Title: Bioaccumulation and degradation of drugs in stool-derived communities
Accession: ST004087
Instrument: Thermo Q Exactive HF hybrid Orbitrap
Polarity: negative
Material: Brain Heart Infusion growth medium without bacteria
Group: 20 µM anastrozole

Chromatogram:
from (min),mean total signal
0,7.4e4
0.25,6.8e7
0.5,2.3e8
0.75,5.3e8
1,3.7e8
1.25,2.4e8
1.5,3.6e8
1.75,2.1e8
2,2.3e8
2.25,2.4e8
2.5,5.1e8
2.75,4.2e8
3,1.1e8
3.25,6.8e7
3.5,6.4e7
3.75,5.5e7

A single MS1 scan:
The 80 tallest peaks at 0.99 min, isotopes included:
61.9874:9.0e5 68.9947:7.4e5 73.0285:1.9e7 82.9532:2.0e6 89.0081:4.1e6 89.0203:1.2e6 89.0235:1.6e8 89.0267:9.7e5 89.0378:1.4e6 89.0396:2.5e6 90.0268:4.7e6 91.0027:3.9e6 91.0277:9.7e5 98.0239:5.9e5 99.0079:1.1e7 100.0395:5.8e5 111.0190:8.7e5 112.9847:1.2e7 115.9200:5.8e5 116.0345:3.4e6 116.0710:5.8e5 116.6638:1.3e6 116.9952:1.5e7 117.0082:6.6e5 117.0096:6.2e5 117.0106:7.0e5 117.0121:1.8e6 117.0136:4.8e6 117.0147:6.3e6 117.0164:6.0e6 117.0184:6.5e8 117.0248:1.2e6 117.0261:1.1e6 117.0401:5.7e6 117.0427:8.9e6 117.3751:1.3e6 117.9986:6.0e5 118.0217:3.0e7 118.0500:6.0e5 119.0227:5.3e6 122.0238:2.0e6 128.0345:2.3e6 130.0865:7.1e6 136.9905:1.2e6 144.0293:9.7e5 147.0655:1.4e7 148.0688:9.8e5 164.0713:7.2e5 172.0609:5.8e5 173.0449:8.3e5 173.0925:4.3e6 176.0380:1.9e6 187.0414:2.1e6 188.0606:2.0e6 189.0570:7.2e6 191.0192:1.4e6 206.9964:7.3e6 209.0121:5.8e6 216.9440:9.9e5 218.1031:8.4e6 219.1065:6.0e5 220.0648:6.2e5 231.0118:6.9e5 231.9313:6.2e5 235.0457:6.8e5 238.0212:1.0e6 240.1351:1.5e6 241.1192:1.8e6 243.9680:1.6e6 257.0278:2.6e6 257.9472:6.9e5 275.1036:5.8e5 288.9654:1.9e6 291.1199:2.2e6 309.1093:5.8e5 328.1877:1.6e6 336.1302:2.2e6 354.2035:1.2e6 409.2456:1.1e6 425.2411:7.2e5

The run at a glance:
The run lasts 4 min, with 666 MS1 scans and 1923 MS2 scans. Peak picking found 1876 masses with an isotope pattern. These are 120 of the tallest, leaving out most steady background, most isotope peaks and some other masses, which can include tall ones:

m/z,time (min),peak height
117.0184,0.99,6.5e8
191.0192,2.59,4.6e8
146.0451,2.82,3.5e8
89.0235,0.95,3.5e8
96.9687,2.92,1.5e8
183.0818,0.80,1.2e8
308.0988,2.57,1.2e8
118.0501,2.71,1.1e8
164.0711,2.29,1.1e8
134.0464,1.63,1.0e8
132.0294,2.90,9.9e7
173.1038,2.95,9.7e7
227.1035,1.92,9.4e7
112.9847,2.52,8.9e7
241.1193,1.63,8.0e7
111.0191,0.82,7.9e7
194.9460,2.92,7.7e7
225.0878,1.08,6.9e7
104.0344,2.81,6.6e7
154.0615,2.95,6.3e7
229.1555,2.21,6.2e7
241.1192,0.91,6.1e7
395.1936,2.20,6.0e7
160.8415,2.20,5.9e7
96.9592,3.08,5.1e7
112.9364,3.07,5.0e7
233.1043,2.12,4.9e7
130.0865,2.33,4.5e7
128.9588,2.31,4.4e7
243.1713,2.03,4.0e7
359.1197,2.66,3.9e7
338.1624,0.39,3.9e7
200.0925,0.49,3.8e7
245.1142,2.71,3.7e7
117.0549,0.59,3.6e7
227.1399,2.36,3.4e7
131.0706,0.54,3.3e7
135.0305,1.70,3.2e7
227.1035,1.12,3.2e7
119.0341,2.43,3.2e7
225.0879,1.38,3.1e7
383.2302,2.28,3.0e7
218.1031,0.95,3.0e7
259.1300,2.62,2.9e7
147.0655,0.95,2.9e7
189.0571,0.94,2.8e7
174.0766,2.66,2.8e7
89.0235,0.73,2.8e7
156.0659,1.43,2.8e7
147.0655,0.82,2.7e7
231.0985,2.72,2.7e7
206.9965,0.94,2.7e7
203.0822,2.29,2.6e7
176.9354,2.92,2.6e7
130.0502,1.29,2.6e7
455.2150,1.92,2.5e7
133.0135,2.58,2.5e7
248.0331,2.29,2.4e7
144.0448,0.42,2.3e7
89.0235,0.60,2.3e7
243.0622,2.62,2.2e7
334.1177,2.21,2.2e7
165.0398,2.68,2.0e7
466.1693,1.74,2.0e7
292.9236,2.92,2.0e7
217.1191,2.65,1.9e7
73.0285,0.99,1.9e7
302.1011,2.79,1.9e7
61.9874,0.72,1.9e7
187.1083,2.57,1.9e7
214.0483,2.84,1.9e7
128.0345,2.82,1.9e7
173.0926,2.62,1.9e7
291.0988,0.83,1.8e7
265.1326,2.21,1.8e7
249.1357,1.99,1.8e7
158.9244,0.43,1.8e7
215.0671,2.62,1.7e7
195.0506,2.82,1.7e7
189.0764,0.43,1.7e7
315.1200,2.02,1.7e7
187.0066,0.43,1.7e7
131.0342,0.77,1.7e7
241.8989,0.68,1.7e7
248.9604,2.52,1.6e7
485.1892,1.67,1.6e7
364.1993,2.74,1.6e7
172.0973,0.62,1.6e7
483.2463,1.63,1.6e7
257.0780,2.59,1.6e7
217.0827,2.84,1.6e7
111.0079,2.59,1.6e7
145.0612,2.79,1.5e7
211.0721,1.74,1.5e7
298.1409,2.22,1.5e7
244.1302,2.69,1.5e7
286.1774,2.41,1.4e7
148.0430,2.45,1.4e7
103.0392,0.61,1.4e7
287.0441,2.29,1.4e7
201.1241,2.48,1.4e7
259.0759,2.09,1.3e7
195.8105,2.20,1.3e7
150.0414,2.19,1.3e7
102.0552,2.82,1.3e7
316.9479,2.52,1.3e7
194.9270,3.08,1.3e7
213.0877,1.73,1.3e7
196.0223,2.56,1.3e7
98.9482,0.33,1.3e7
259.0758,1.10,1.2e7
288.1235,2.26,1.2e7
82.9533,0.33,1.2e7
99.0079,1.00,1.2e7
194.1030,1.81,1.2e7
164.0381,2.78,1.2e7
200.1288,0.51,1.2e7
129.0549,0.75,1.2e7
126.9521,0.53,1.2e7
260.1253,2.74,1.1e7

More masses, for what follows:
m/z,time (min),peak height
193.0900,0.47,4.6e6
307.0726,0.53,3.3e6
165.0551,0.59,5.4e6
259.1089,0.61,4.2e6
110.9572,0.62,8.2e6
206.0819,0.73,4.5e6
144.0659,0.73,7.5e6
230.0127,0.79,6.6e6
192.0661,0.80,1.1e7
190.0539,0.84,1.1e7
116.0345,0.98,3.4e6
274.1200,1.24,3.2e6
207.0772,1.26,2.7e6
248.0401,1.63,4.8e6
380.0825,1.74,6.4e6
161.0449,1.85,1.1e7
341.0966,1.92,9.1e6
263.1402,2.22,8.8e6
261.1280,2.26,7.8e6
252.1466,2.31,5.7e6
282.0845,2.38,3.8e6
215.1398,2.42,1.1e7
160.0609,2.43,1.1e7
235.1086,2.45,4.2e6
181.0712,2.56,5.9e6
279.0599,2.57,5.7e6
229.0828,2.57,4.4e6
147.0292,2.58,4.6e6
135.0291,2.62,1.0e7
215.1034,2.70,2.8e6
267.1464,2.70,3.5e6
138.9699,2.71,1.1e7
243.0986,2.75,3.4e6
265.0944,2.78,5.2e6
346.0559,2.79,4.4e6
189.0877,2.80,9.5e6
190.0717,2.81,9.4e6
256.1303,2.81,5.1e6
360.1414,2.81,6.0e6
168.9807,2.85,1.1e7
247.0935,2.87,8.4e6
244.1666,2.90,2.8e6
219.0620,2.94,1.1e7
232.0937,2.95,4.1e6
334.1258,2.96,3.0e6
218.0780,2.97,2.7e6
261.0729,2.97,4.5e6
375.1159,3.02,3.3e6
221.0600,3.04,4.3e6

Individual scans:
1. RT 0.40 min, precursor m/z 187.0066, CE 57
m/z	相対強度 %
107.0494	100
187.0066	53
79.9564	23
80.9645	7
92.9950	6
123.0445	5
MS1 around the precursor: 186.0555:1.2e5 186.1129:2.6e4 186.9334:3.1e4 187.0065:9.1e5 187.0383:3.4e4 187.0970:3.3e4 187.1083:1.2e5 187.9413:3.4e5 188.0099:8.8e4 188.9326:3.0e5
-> Likely p-Cresol sulfate, Cc1ccc(OS(=O)(=O)O)cc1 (C7H8O4S, [M-H]-).
Assigned peaks:
187.0066: C7H7O4S- precursor
123.0445: C7H7O2- (loss of O2S)
107.0494: C7H7O- (*Oc1ccc(C)cc1)
80.9645: HO3S-
Candidates for C7H8O4S [M-H]-, with the chance of each:
p-Cresol sulfate, Cc1ccc(OS(=O)(=O)O)cc1: 73%
o-cresol sulfate, Cc1ccccc1OS(=O)(=O)O: 5%
none of these: 22%

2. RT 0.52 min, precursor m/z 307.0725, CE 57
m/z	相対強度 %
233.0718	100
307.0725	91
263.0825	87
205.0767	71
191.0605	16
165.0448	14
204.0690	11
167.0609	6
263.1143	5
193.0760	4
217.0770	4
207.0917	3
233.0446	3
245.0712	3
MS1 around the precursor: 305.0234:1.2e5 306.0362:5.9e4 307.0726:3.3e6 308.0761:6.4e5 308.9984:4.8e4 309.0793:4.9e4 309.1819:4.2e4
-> Likely Flazin, O=C(O)c1cc2c([nH]c3ccccc32)c(-c2ccc(CO)o2)n1 (C17H12N2O4, [M-H]-). Likely class: Harmala alkaloids.
Assigned peaks:
307.0725: C17H11N2O4- precursor
263.0825: C16H11N2O2- (loss of CO2)
233.0718: C15H9N2O- (loss of C2H2O3)
205.0767: C14H9N2-
193.0760: C13H9N2-
191.0605: C13H7N2-
167.0609: C11H7N2-
Candidates for C17H12N2O4 [M-H]-, with the chance of each:
Flazin, O=C(O)c1cc2c([nH]c3ccccc32)c(-c2ccc(CO)o2)n1: 75%
none of these: 25%

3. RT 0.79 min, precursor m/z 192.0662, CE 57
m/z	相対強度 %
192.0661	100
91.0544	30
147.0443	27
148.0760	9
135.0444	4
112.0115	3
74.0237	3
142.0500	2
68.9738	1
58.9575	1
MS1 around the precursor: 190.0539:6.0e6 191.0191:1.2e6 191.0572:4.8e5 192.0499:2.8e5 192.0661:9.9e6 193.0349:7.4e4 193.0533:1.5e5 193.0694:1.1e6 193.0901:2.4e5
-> Likely N-Formyl-phenylalanine, O=CNC(Cc1ccccc1)C(=O)O (C10H11NO3, [M-H]-). Likely class: Carboxylic acids and derivatives.
Assigned peaks:
192.0661: C10H10NO3- precursor
148.0760: C9H10NO- (loss of CO2)
147.0443: C9H7O2- (loss of CH3NO)
142.0500: C6H8NO3- (loss of C4H2)
135.0444: C8H7O2- (loss of C2H3NO)
91.0544: C7H7- (*Cc1ccccc1)
74.0237: C2H4NO2- glycinate
Candidates for C10H11NO3 [M-H]-, with the chance of each:
N-Formyl-phenylalanine, O=CNC(Cc1ccccc1)C(=O)O: 79%
none of these: 21%

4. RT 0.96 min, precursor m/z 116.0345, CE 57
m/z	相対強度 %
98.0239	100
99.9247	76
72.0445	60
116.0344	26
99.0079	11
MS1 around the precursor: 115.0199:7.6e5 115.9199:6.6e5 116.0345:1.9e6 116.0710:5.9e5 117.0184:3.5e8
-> [M-H]- of C4H7NO3; best candidate, uncertain: Succinamic acid, NC(=O)CCC(=O)O.
Assigned peaks:
116.0344: C4H6NO3- precursor
99.0079: C4H3O3- (loss of NH3)
98.0239: C4H4NO2- (loss of H2O)
72.0445: C3H6NO- (loss of CO2)
Candidates for C4H7NO3 [M-H]-, with the chance of each:
Succinamic acid, NC(=O)CCC(=O)O: 51%
3-hydroxyoxazinan-6-one, O=C1CCC(O)NO1: 6%
none of these: 43%

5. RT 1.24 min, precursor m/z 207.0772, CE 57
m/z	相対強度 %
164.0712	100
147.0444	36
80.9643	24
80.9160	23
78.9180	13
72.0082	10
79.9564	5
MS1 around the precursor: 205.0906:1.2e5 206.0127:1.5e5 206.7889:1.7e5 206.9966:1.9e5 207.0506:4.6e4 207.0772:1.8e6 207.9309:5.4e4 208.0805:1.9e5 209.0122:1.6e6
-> Likely N-carbamoylphenylalanine, NC(=O)NC(Cc1ccccc1)C(=O)O (C10H12N2O3, [M-H]-). Likely class: Carboxylic acids and derivatives.
Assigned peaks:
164.0712: C9H10NO2- (loss of HNCO)
147.0444: C9H7O2- (*C(Cc1ccccc1)C(=O)O)
72.0082: C2H2NO2-
Candidates for C10H12N2O3 [M-H]-, with the chance of each:
N-carbamoylphenylalanine, NC(=O)NC(Cc1ccccc1)C(=O)O: 77%
none of these: 23%

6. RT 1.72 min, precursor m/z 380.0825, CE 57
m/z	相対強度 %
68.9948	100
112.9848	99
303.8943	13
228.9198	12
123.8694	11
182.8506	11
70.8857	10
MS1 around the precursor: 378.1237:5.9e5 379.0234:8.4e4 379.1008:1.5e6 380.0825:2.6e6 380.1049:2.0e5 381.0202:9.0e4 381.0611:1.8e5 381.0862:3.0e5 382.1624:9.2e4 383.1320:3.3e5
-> Likely Adenosine, Nc1ncnc2c1ncn2C1OC(CO)C(O)C1O (C10H13N5O4, [M+CF3COO]-). This ion alone may not settle the call.
Assigned peaks:
112.9848: C2F3O2-
68.9948: CF3-

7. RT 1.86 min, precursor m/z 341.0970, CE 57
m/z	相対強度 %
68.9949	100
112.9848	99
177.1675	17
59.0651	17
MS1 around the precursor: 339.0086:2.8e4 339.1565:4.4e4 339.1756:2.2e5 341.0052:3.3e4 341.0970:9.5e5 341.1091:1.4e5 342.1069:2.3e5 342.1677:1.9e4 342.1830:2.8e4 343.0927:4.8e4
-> [M+CF3COO]- of C10H16N2O4; probably Pyroglutamylvaline, CC(C)C(NC(=O)C1CCC(=O)N1)C(=O)O or a near isomer. This ion alone may not settle the call.
Assigned peaks:
112.9848: C2F3O2-
68.9949: CF3-

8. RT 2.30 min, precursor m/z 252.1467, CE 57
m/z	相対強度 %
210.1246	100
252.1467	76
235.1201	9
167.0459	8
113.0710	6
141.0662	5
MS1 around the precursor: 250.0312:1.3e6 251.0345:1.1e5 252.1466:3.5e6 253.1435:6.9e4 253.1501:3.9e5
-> [M-H]- of C11H19N5O2; a weak lead is Verpacamide A, NC(N)=NCCCC1NC(=O)C2CCCN2C1=O or something close to it. Likely class: Carboxylic acids and derivatives.
Assigned peaks:
252.1467: C11H18N5O2- precursor
235.1201: C11H15N4O2- (loss of NH3)
210.1246: C10H16N3O2- (loss of CH2N2)
141.0662: C6H9N2O2-
113.0710: C5H9N2O-

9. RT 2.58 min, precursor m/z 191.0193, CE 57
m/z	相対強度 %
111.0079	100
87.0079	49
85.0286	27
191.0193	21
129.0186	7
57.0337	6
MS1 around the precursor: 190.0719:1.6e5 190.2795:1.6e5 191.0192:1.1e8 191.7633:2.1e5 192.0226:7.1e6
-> Neutral formula C6H8O7 ([M-H]-); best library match Citric acid, SMILES O=C(O)CC(O)(CC(=O)O)C(=O)O.
Assigned peaks:
191.0193: C6H7O7- precursor
129.0186: C5H5O4- (loss of CH2O3)
111.0079: C5H3O3- (loss of CH4O4)
87.0079: C3H3O3-
85.0286: C4H5O2-
57.0337: C3H5O-

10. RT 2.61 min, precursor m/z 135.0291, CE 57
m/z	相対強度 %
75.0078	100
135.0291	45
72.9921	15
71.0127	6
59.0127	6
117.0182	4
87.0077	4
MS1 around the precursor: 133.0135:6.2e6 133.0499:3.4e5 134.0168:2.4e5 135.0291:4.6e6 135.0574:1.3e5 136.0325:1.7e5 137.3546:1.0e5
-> Putatively Threonic acid (C4H8O5, [M-H]-): OCC(O)C(O)C(=O)O Regioisomers cannot be ruled out by MS2.
Assigned peaks:
135.0291: C4H7O5- precursor
117.0182: C4H5O4- (loss of H2O)
87.0077: C3H3O3- (loss of CH4O2)
75.0078: C2H3O3- (loss of C2H4O2)
72.9921: C2HO3- (loss of C2H6O2)
71.0127: C3H3O2- (loss of CH2O2 + H2O)
59.0127: C2H3O2- acetate or sugar cross-ring ion

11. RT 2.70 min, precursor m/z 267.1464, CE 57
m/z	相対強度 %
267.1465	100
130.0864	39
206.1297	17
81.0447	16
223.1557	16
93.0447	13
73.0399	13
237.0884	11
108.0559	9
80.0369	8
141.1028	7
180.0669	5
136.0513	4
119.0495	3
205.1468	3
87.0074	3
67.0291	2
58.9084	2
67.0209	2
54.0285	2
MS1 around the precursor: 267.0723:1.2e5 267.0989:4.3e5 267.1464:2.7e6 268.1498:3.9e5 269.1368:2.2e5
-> [M-H]- of C12H20N4O3; a weak lead is Histidinyl-Leucine, CC(C)CC(NC(=O)C(N)Cc1c[nH]cn1)C(=O)O or something close to it. Likely class: Carboxylic acids and derivatives.
Assigned peaks:
267.1465: C12H19N4O3- precursor
223.1557: C11H19N4O- (loss of CO2)
206.1297: C11H16N3O- (loss of CH3NO2)
180.0669: C9H10NO3- (loss of C3H9N3)
141.1028: C7H13N2O-
136.0513: C6H6N3O-
130.0864: C6H12NO2-
119.0495: C8H7O-
108.0559: C5H6N3-
93.0447: C5H5N2-
87.0074: C3H3O3-
81.0447: C4H5N2-
73.0399: C2H5N2O-
67.0291: C3H3N2-
Candidates for C12H20N4O3 [M-H]-, with the chance of each:
Histidinyl-Leucine, CC(C)CC(NC(=O)C(N)Cc1c[nH]cn1)C(=O)O: 26%
Histidinyl-Isoleucine, CCC(C)C(NC(=O)C(N)Cc1c[nH]cn1)C(=O)O: 16%
none of these: 58%

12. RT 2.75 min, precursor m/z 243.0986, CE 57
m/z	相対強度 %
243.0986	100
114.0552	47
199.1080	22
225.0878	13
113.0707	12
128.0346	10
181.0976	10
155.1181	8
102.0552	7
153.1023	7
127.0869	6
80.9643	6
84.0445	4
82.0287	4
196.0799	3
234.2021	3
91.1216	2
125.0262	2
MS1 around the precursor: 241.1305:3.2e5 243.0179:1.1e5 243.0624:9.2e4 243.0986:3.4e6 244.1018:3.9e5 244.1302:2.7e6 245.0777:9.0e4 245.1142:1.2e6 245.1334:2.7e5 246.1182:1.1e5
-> [M-H]- of C10H16N2O5; a weak lead is Prolylglutamic acid, O=C(O)CCC(NC(=O)C1CCCN1)C(=O)O or something close to it. Likely class: Carboxylic acids and derivatives.
Assigned peaks:
243.0986: C10H15N2O5- precursor
225.0878: C10H13N2O4- (loss of H2O)
199.1080: C9H15N2O3- (loss of CO2)
181.0976: C9H13N2O2- (loss of CH2O3)
155.1181: C8H15N2O- (loss of C2O4)
153.1023: C8H13N2O- (loss of C2H2O4)
128.0346: C5H6NO3-
127.0869: C6H11N2O-
114.0552: C5H8NO2-
113.0707: C5H9N2O-
102.0552: C4H8NO2-
84.0445: C4H6NO-
82.0287: C4H4NO-

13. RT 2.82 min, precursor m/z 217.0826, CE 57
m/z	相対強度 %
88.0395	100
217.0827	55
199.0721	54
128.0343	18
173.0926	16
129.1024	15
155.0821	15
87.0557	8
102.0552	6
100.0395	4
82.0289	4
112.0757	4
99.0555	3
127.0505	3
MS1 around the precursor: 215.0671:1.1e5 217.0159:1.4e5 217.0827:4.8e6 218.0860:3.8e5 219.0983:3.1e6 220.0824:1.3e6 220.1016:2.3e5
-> [M-H]- of C8H14N2O5; probably Alanine glutamate, CC(N)C(=O)NC(CCC(=O)O)C(=O)O or a near isomer. Likely class: Carboxylic acids and derivatives.
Assigned peaks:
217.0827: C8H13N2O5- precursor
199.0721: C8H11N2O4- (loss of H2O)
173.0926: C7H13N2O3- (loss of CO2)
155.0821: C7H11N2O2- (loss of CH2O3)
129.1024: C6H13N2O- (loss of C2O4)
128.0343: C5H6NO3- (loss of C3H7NO2)
102.0552: C4H8NO2-
88.0395: C3H6NO2-
87.0557: C3H7N2O-

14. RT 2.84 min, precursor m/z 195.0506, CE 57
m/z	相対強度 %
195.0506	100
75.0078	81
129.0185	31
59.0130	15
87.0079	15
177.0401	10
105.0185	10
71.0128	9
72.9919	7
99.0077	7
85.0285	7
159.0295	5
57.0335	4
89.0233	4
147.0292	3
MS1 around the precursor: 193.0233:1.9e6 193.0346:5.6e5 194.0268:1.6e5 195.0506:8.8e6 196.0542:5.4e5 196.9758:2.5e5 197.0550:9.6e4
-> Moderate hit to Gluconic acid, OC(C(O)C(=O)O)C(O)C(O)CO; C6H12O7 as [M-H]-. The formula is firmer than the structure. Compound class: Organooxygen compounds.
Assigned peaks:
195.0506: C6H11O7- precursor
177.0401: C6H9O6- (loss of H2O)
159.0295: C6H7O5- (loss of 2 H2O)
129.0185: C5H5O4-
99.0077: C4H3O3-
89.0233: C3H5O3-
87.0079: C3H3O3-
85.0285: C4H5O2-
75.0078: C2H3O3-
72.9919: C2HO3-
71.0128: C3H3O2-
59.0130: C2H3O2-
57.0335: C3H5O-

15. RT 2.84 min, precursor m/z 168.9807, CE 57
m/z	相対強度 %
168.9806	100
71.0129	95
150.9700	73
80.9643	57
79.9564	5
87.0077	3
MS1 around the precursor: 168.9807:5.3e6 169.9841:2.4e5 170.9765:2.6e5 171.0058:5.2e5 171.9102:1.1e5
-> Likely 3-sulfolactic acid, O=C(O)C(O)CS(=O)(=O)O (C3H6O6S, [M-H]-).
Assigned peaks:
168.9806: C3H5O6S- precursor
150.9700: C3H3O5S- (loss of H2O)
80.9643: HO3S- (loss of C3H4O3)
71.0129: C3H3O2- (loss of H2O4S)
Candidates for C3H6O6S [M-H]-, with the chance of each:
3-sulfolactic acid, O=C(O)C(O)CS(=O)(=O)O: 77%
none of these: 23%

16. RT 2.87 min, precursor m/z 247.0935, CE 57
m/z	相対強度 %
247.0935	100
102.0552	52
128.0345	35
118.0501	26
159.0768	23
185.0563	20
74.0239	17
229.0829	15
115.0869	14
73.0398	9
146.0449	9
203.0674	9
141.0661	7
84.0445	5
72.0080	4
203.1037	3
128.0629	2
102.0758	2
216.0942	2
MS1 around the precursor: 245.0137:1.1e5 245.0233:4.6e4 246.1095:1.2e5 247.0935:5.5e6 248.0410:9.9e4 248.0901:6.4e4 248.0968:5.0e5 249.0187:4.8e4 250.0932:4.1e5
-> [M-H]- of C9H16N2O6; a weak lead is Thr-Glu, CC(O)C(N)C(=O)NC(CCC(=O)O)C(=O)O or something close to it. Likely class: Carboxylic acids and derivatives.
Assigned peaks:
247.0935: C9H15N2O6- precursor
229.0829: C9H13N2O5- (loss of H2O)
203.1037: C8H15N2O4- (loss of CO2)
203.0674: C7H11N2O5- (loss of C2H4O)
185.0563: C7H9N2O4- (loss of C2H6O2)
159.0768: C6H11N2O3- (loss of C3H4O3)
146.0449: C5H8NO4-
141.0661: C6H9N2O2-
128.0345: C5H6NO3-
118.0501: C4H8NO3-
115.0869: C5H11N2O-
102.0552: C4H8NO2-
84.0445: C4H6NO-
74.0239: C2H4NO2-
73.0398: C2H5N2O-
72.0080: C2H2NO2-

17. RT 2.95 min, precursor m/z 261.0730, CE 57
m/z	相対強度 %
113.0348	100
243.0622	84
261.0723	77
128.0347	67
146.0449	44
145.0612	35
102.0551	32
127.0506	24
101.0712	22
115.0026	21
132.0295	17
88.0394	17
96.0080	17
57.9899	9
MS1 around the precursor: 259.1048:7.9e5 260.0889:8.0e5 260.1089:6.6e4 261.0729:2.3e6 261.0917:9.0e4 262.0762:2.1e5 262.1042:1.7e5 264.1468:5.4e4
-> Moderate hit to Asp-Glu, NC(CC(=O)O)C(=O)NC(CCC(=O)O)C(=O)O; C9H14N2O7 as [M-H]-. The formula is firmer than the structure.
Assigned peaks:
261.0723: C9H13N2O7- precursor
243.0622: C9H11N2O6- (loss of H2O)
146.0449: C5H8NO4-
128.0347: C5H6NO3-
113.0348: C4H5N2O2-
102.0551: C4H8NO2-
96.0080: C4H2NO2-

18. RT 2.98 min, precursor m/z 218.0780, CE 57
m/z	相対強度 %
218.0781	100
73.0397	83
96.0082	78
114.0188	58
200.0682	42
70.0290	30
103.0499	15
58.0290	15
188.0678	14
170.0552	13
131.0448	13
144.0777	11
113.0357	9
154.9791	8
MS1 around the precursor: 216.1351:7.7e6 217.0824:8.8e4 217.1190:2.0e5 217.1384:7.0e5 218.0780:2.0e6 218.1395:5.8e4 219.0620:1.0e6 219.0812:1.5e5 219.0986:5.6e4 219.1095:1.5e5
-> [M-H]- of C7H13N3O5; a weak lead is Ser-Asn, NC(=O)CC(NC(=O)C(N)CO)C(=O)O or something close to it.
Assigned peaks:
218.0781: C7H12N3O5- precursor
188.0678: C6H10N3O4- (loss of CH2O)
170.0552: C6H8N3O3- (loss of CH4O2)
144.0777: C5H10N3O2- (loss of C2H2O3)
131.0448: C4H7N2O3- (loss of C3H5NO2)
114.0188: C4H4NO3-
113.0357: C4H5N2O2-
103.0499: C3H7N2O2-
96.0082: C4H2NO2-
73.0397: C2H5N2O-
70.0290: C3H4NO-
58.0290: C2H4NO-

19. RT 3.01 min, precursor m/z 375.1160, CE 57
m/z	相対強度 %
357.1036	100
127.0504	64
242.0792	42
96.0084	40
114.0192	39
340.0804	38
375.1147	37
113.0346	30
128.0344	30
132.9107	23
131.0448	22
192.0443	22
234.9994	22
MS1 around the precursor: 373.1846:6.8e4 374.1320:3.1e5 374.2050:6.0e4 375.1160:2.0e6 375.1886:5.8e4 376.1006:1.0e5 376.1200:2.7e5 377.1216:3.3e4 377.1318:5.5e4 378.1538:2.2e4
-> [M-H]- of C13H20N4O9; probably Asp-Glu-Asn, NC(=O)CC(NC(=O)C(CCC(=O)O)NC(=O)C(N)CC(=O)O)C(=O)O or a near isomer. Likely class: Polypeptides.
Assigned peaks:
375.1147: C13H19N4O9- precursor
357.1036: C13H17N4O8- (loss of H2O)
131.0448: C4H7N2O3-
128.0344: C5H6NO3-
127.0504: C5H7N2O2-
114.0192: C4H4NO3-
113.0346: C4H5N2O2-
96.0084: C4H2NO2-

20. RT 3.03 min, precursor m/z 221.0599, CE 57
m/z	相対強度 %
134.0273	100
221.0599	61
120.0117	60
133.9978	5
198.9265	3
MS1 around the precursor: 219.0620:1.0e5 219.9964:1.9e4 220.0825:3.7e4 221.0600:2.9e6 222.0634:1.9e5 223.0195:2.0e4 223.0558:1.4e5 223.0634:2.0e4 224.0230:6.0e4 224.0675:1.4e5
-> C7H14N2O4S, seen as [M-H]-; assigned to Cystathionine, NC(CCSCC(N)C(=O)O)C(=O)O. Likely class: Carboxylic acids and derivatives.
Assigned peaks:
221.0599: C7H13N2O4S- precursor
134.0273: C4H8NO2S- (loss of C3H5NO2)
120.0117: C3H6NO2S-
Candidates for C7H14N2O4S [M-H]-, with the chance of each:
Cystathionine, NC(CCSCC(N)C(=O)O)C(=O)O: 96%
none of these: 4%

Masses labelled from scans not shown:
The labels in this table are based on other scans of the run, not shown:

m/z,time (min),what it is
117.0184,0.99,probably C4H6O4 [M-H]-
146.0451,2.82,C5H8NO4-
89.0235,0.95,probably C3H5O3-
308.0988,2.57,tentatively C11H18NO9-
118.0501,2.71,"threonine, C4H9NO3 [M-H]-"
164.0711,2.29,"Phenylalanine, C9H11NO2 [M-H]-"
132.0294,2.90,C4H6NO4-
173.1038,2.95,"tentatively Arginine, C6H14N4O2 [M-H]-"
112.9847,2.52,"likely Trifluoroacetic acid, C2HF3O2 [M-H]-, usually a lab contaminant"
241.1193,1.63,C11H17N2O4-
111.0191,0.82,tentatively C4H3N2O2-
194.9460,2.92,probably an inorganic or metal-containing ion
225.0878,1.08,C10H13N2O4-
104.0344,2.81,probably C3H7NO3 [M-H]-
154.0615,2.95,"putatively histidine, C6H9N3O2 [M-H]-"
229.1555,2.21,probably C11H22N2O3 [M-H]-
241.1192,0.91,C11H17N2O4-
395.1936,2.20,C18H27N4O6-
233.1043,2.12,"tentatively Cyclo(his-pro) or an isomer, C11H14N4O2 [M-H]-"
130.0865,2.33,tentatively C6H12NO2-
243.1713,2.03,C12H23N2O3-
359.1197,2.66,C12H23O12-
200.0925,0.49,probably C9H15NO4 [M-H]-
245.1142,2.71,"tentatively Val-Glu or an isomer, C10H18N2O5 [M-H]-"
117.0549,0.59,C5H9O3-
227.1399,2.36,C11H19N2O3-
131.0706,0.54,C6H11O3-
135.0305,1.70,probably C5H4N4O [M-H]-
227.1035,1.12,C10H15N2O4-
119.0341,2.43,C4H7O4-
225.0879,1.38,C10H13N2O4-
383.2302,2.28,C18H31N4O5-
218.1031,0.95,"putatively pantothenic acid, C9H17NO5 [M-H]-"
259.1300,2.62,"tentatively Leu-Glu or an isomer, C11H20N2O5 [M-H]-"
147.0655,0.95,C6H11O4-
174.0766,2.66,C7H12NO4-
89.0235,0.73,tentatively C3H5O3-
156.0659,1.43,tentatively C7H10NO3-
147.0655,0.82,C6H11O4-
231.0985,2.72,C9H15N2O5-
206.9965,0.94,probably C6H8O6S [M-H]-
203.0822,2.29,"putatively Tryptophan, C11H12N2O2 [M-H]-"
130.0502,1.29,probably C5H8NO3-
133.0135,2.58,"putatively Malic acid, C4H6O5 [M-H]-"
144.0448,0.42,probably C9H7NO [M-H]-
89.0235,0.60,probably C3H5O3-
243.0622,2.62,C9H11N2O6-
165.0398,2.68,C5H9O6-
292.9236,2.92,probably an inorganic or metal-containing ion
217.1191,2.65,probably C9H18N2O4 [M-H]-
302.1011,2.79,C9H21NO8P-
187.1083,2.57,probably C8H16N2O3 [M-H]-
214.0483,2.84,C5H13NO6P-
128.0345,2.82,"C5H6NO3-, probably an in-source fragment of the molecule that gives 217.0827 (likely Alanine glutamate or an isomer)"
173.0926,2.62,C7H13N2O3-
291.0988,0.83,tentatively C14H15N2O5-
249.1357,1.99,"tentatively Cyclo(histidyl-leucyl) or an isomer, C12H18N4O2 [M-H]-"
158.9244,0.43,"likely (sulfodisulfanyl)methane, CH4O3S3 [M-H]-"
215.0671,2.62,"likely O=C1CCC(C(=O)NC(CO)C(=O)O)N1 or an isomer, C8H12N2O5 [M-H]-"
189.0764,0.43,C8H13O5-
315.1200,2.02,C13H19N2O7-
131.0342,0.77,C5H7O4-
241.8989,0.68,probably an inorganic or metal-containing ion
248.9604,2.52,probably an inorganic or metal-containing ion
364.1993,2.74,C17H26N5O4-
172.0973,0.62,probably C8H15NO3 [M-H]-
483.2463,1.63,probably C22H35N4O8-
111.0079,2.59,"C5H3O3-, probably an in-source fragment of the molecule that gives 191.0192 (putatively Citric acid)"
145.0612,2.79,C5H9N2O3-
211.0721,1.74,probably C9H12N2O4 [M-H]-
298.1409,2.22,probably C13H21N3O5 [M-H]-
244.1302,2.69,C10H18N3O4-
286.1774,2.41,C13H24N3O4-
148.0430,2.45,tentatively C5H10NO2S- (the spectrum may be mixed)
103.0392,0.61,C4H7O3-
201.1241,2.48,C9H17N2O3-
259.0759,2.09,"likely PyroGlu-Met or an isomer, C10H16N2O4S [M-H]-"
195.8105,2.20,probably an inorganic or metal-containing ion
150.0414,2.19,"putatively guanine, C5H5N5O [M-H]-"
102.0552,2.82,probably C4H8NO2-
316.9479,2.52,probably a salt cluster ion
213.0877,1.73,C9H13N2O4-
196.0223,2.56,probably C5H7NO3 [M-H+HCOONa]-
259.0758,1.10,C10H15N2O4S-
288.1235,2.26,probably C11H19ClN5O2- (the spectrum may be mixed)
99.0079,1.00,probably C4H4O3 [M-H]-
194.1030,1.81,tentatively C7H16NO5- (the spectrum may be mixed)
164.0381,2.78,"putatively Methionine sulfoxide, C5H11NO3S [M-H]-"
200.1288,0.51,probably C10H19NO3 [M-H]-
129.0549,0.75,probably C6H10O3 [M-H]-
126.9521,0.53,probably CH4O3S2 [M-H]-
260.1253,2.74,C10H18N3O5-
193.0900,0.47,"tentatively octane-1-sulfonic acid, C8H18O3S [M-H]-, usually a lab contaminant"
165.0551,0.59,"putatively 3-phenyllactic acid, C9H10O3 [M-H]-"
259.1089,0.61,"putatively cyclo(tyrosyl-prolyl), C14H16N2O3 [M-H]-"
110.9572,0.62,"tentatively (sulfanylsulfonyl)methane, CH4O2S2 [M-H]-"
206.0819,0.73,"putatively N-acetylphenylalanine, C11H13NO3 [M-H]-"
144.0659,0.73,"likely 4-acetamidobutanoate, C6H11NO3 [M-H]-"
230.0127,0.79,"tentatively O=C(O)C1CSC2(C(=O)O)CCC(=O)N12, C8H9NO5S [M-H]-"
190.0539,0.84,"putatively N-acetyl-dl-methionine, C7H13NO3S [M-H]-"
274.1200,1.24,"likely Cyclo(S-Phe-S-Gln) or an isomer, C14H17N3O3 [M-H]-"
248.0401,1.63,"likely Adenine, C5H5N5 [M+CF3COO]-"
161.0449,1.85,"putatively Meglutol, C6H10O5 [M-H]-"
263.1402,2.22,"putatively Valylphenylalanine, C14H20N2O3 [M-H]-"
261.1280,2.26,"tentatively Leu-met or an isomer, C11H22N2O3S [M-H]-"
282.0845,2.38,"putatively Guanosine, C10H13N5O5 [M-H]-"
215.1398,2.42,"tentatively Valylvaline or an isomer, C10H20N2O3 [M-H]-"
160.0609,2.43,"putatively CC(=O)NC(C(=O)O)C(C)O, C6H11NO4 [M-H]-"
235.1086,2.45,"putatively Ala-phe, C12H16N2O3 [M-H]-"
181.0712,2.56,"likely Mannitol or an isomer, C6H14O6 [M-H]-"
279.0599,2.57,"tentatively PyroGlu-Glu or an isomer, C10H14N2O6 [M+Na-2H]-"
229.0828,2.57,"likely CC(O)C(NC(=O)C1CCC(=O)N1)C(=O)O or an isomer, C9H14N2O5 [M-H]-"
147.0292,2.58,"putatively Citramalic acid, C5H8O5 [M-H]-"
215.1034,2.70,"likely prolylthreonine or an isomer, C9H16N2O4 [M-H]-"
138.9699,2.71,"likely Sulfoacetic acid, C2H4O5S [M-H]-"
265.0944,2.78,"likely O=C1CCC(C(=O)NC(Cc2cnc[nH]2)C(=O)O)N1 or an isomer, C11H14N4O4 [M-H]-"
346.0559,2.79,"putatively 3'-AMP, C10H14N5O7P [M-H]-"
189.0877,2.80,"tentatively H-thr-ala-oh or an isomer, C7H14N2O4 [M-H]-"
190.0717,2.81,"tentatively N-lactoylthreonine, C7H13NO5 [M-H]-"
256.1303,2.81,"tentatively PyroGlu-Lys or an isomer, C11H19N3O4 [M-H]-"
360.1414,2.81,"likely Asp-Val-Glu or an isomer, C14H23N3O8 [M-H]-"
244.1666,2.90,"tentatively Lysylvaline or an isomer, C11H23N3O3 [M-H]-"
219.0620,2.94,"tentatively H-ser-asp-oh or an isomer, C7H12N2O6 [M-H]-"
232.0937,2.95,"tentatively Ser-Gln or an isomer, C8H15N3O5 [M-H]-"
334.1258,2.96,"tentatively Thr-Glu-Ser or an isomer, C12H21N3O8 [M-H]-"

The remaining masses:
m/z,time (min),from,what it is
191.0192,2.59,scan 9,"putatively Citric acid, C6H8O7 [M-H]-"
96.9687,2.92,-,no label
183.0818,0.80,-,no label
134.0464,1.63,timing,probably [M-H]- of the molecule that gives 248.0401 (likely Adenine)
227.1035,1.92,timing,probably [M-H]- of the molecule that gives 341.0966 (likely Pyroglutamylvaline or an isomer)
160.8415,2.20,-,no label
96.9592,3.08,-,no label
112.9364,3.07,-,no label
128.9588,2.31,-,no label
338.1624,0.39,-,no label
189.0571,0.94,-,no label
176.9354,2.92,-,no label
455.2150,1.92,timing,probably [2M-H]- of the molecule that gives 341.0966 (likely Pyroglutamylvaline or an isomer)
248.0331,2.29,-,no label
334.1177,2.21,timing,probably [M+Cl]- of the molecule that gives 298.1409 (C13H21N3O5)
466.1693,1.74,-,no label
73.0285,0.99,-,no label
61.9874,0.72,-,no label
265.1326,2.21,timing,probably [M+Cl]- of the molecule that gives 229.1555 (C11H22N2O3)
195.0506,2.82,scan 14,"tentatively Gluconic acid or an isomer, C6H12O7 [M-H]-"
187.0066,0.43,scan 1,"likely p-Cresol sulfate, C7H8O4S [M-H]-"
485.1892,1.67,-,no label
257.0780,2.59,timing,probably [M-H]- of the molecule that gives 279.0599 (tentatively PyroGlu-Glu or an isomer)
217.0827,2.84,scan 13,"likely Alanine glutamate or an isomer, C8H14N2O5 [M-H]-"
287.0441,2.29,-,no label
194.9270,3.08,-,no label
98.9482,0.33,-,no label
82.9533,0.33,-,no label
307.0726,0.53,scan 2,"likely Flazin, C17H12N2O4 [M-H]-"
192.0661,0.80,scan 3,"likely N-Formyl-phenylalanine, C10H11NO3 [M-H]-"
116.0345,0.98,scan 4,"tentatively Succinamic acid, C4H7NO3 [M-H]-"
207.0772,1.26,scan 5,"likely N-carbamoylphenylalanine, C10H12N2O3 [M-H]-"
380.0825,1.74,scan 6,"likely Adenosine, C10H13N5O4 [M+CF3COO]-"
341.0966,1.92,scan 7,"likely Pyroglutamylvaline or an isomer, C10H16N2O4 [M+CF3COO]-"
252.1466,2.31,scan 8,"tentatively Verpacamide A or an isomer, C11H19N5O2 [M-H]-"
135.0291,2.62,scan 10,"putatively Threonic acid, C4H8O5 [M-H]-"
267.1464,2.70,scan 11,"tentatively Histidinyl-Leucine or an isomer, C12H20N4O3 [M-H]-"
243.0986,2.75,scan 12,"tentatively Prolylglutamic acid or an isomer, C10H16N2O5 [M-H]-"
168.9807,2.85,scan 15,"likely 3-sulfolactic acid, C3H6O6S [M-H]-"
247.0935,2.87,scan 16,"tentatively Thr-Glu or an isomer, C9H16N2O6 [M-H]-"
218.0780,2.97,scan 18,"tentatively Ser-Asn or an isomer, C7H13N3O5 [M-H]-"
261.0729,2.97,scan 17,"tentatively Asp-Glu or an isomer, C9H14N2O7 [M-H]-"
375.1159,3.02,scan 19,"likely Asp-Glu-Asn or an isomer, C13H20N4O9 [M-H]-"
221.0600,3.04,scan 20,"Cystathionine, C7H14N2O4S [M-H]-"

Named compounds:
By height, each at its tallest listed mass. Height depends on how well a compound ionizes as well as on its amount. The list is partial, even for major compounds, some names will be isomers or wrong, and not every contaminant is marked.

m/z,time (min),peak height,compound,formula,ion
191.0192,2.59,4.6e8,putatively Citric acid,C6H8O7,[M-H]-
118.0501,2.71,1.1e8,threonine,C4H9NO3,[M-H]-
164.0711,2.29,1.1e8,Phenylalanine,C9H11NO2,[M-H]-
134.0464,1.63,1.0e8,likely Adenine,C5H5N5,probably [M-H]-
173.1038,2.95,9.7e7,tentatively Arginine,C6H14N4O2,[M-H]-
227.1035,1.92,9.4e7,likely Pyroglutamylvaline or an isomer,C10H16N2O4,probably [M-H]-
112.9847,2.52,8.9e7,"likely Trifluoroacetic acid, usually a lab contaminant",C2HF3O2,[M-H]-
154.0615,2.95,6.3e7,putatively histidine,C6H9N3O2,[M-H]-
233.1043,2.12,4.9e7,tentatively Cyclo(his-pro) or an isomer,C11H14N4O2,[M-H]-
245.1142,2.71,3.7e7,tentatively Val-Glu or an isomer,C10H18N2O5,[M-H]-
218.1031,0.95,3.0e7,putatively pantothenic acid,C9H17NO5,[M-H]-
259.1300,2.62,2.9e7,tentatively Leu-Glu or an isomer,C11H20N2O5,[M-H]-
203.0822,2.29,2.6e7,putatively Tryptophan,C11H12N2O2,[M-H]-
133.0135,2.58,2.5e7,putatively Malic acid,C4H6O5,[M-H]-
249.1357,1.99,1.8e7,tentatively Cyclo(histidyl-leucyl) or an isomer,C12H18N4O2,[M-H]-
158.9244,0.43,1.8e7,likely (sulfodisulfanyl)methane,CH4O3S3,[M-H]-
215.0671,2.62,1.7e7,likely O=C1CCC(C(=O)NC(CO)C(=O)O)N1 or an isomer,C8H12N2O5,[M-H]-
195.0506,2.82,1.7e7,tentatively Gluconic acid or an isomer,C6H12O7,[M-H]-
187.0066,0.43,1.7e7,likely p-Cresol sulfate,C7H8O4S,[M-H]-
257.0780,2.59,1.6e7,tentatively PyroGlu-Glu or an isomer,C10H14N2O6,probably [M-H]-
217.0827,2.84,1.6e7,likely Alanine glutamate or an isomer,C8H14N2O5,[M-H]-
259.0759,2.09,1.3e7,likely PyroGlu-Met or an isomer,C10H16N2O4S,[M-H]-
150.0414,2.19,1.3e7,putatively guanine,C5H5N5O,[M-H]-
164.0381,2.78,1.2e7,putatively Methionine sulfoxide,C5H11NO3S,[M-H]-
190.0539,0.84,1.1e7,putatively N-acetyl-dl-methionine,C7H13NO3S,[M-H]-
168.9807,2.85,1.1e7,likely 3-sulfolactic acid,C3H6O6S,[M-H]-
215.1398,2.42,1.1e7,tentatively Valylvaline or an isomer,C10H20N2O3,[M-H]-
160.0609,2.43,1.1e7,putatively CC(=O)NC(C(=O)O)C(C)O,C6H11NO4,[M-H]-
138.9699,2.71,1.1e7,likely Sulfoacetic acid,C2H4O5S,[M-H]-
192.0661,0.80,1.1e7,likely N-Formyl-phenylalanine,C10H11NO3,[M-H]-
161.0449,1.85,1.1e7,putatively Meglutol,C6H10O5,[M-H]-
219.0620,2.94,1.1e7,tentatively H-ser-asp-oh or an isomer,C7H12N2O6,[M-H]-
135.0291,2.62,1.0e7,putatively Threonic acid,C4H8O5,[M-H]-
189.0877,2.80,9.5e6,tentatively H-thr-ala-oh or an isomer,C7H14N2O4,[M-H]-
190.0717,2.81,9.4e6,tentatively N-lactoylthreonine,C7H13NO5,[M-H]-
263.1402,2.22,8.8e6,putatively Valylphenylalanine,C14H20N2O3,[M-H]-
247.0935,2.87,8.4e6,tentatively Thr-Glu or an isomer,C9H16N2O6,[M-H]-
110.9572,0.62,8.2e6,tentatively (sulfanylsulfonyl)methane,CH4O2S2,[M-H]-
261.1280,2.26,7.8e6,tentatively Leu-met or an isomer,C11H22N2O3S,[M-H]-
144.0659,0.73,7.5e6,likely 4-acetamidobutanoate,C6H11NO3,[M-H]-
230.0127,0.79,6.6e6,tentatively O=C(O)C1CSC2(C(=O)O)CCC(=O)N12,C8H9NO5S,[M-H]-
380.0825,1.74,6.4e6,likely Adenosine,C10H13N5O4,[M+CF3COO]-
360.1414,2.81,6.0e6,likely Asp-Val-Glu or an isomer,C14H23N3O8,[M-H]-
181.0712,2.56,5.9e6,likely Mannitol or an isomer,C6H14O6,[M-H]-
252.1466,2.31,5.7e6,tentatively Verpacamide A or an isomer,C11H19N5O2,[M-H]-
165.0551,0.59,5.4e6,putatively 3-phenyllactic acid,C9H10O3,[M-H]-
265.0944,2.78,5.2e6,likely O=C1CCC(C(=O)NC(Cc2cnc[nH]2)C(=O)O)N1 or an isomer,C11H14N4O4,[M-H]-
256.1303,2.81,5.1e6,tentatively PyroGlu-Lys or an isomer,C11H19N3O4,[M-H]-
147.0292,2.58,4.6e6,putatively Citramalic acid,C5H8O5,[M-H]-
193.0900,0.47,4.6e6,"tentatively octane-1-sulfonic acid, usually a lab contaminant",C8H18O3S,[M-H]-
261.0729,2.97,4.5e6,tentatively Asp-Glu or an isomer,C9H14N2O7,[M-H]-
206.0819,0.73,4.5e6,putatively N-acetylphenylalanine,C11H13NO3,[M-H]-
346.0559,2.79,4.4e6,putatively 3'-AMP,C10H14N5O7P,[M-H]-
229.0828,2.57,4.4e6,likely CC(O)C(NC(=O)C1CCC(=O)N1)C(=O)O or an isomer,C9H14N2O5,[M-H]-
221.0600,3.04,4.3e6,Cystathionine,C7H14N2O4S,[M-H]-
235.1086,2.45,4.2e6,putatively Ala-phe,C12H16N2O3,[M-H]-
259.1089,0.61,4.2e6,putatively cyclo(tyrosyl-prolyl),C14H16N2O3,[M-H]-
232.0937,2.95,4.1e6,tentatively Ser-Gln or an isomer,C8H15N3O5,[M-H]-
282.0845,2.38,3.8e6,putatively Guanosine,C10H13N5O5,[M-H]-
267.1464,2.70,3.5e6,tentatively Histidinyl-Leucine or an isomer,C12H20N4O3,[M-H]-
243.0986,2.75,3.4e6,tentatively Prolylglutamic acid or an isomer,C10H16N2O5,[M-H]-
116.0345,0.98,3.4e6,tentatively Succinamic acid,C4H7NO3,[M-H]-
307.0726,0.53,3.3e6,likely Flazin,C17H12N2O4,[M-H]-
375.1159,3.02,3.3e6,likely Asp-Glu-Asn or an isomer,C13H20N4O9,[M-H]-
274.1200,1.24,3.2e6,likely Cyclo(S-Phe-S-Gln) or an isomer,C14H17N3O3,[M-H]-
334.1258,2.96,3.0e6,tentatively Thr-Glu-Ser or an isomer,C12H21N3O8,[M-H]-
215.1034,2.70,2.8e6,likely prolylthreonine or an isomer,C9H16N2O4,[M-H]-
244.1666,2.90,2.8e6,tentatively Lysylvaline or an isomer,C11H23N3O3,[M-H]-
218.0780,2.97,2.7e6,tentatively Ser-Asn or an isomer,C7H13N3O5,[M-H]-
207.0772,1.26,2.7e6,likely N-carbamoylphenylalanine,C10H12N2O3,[M-H]-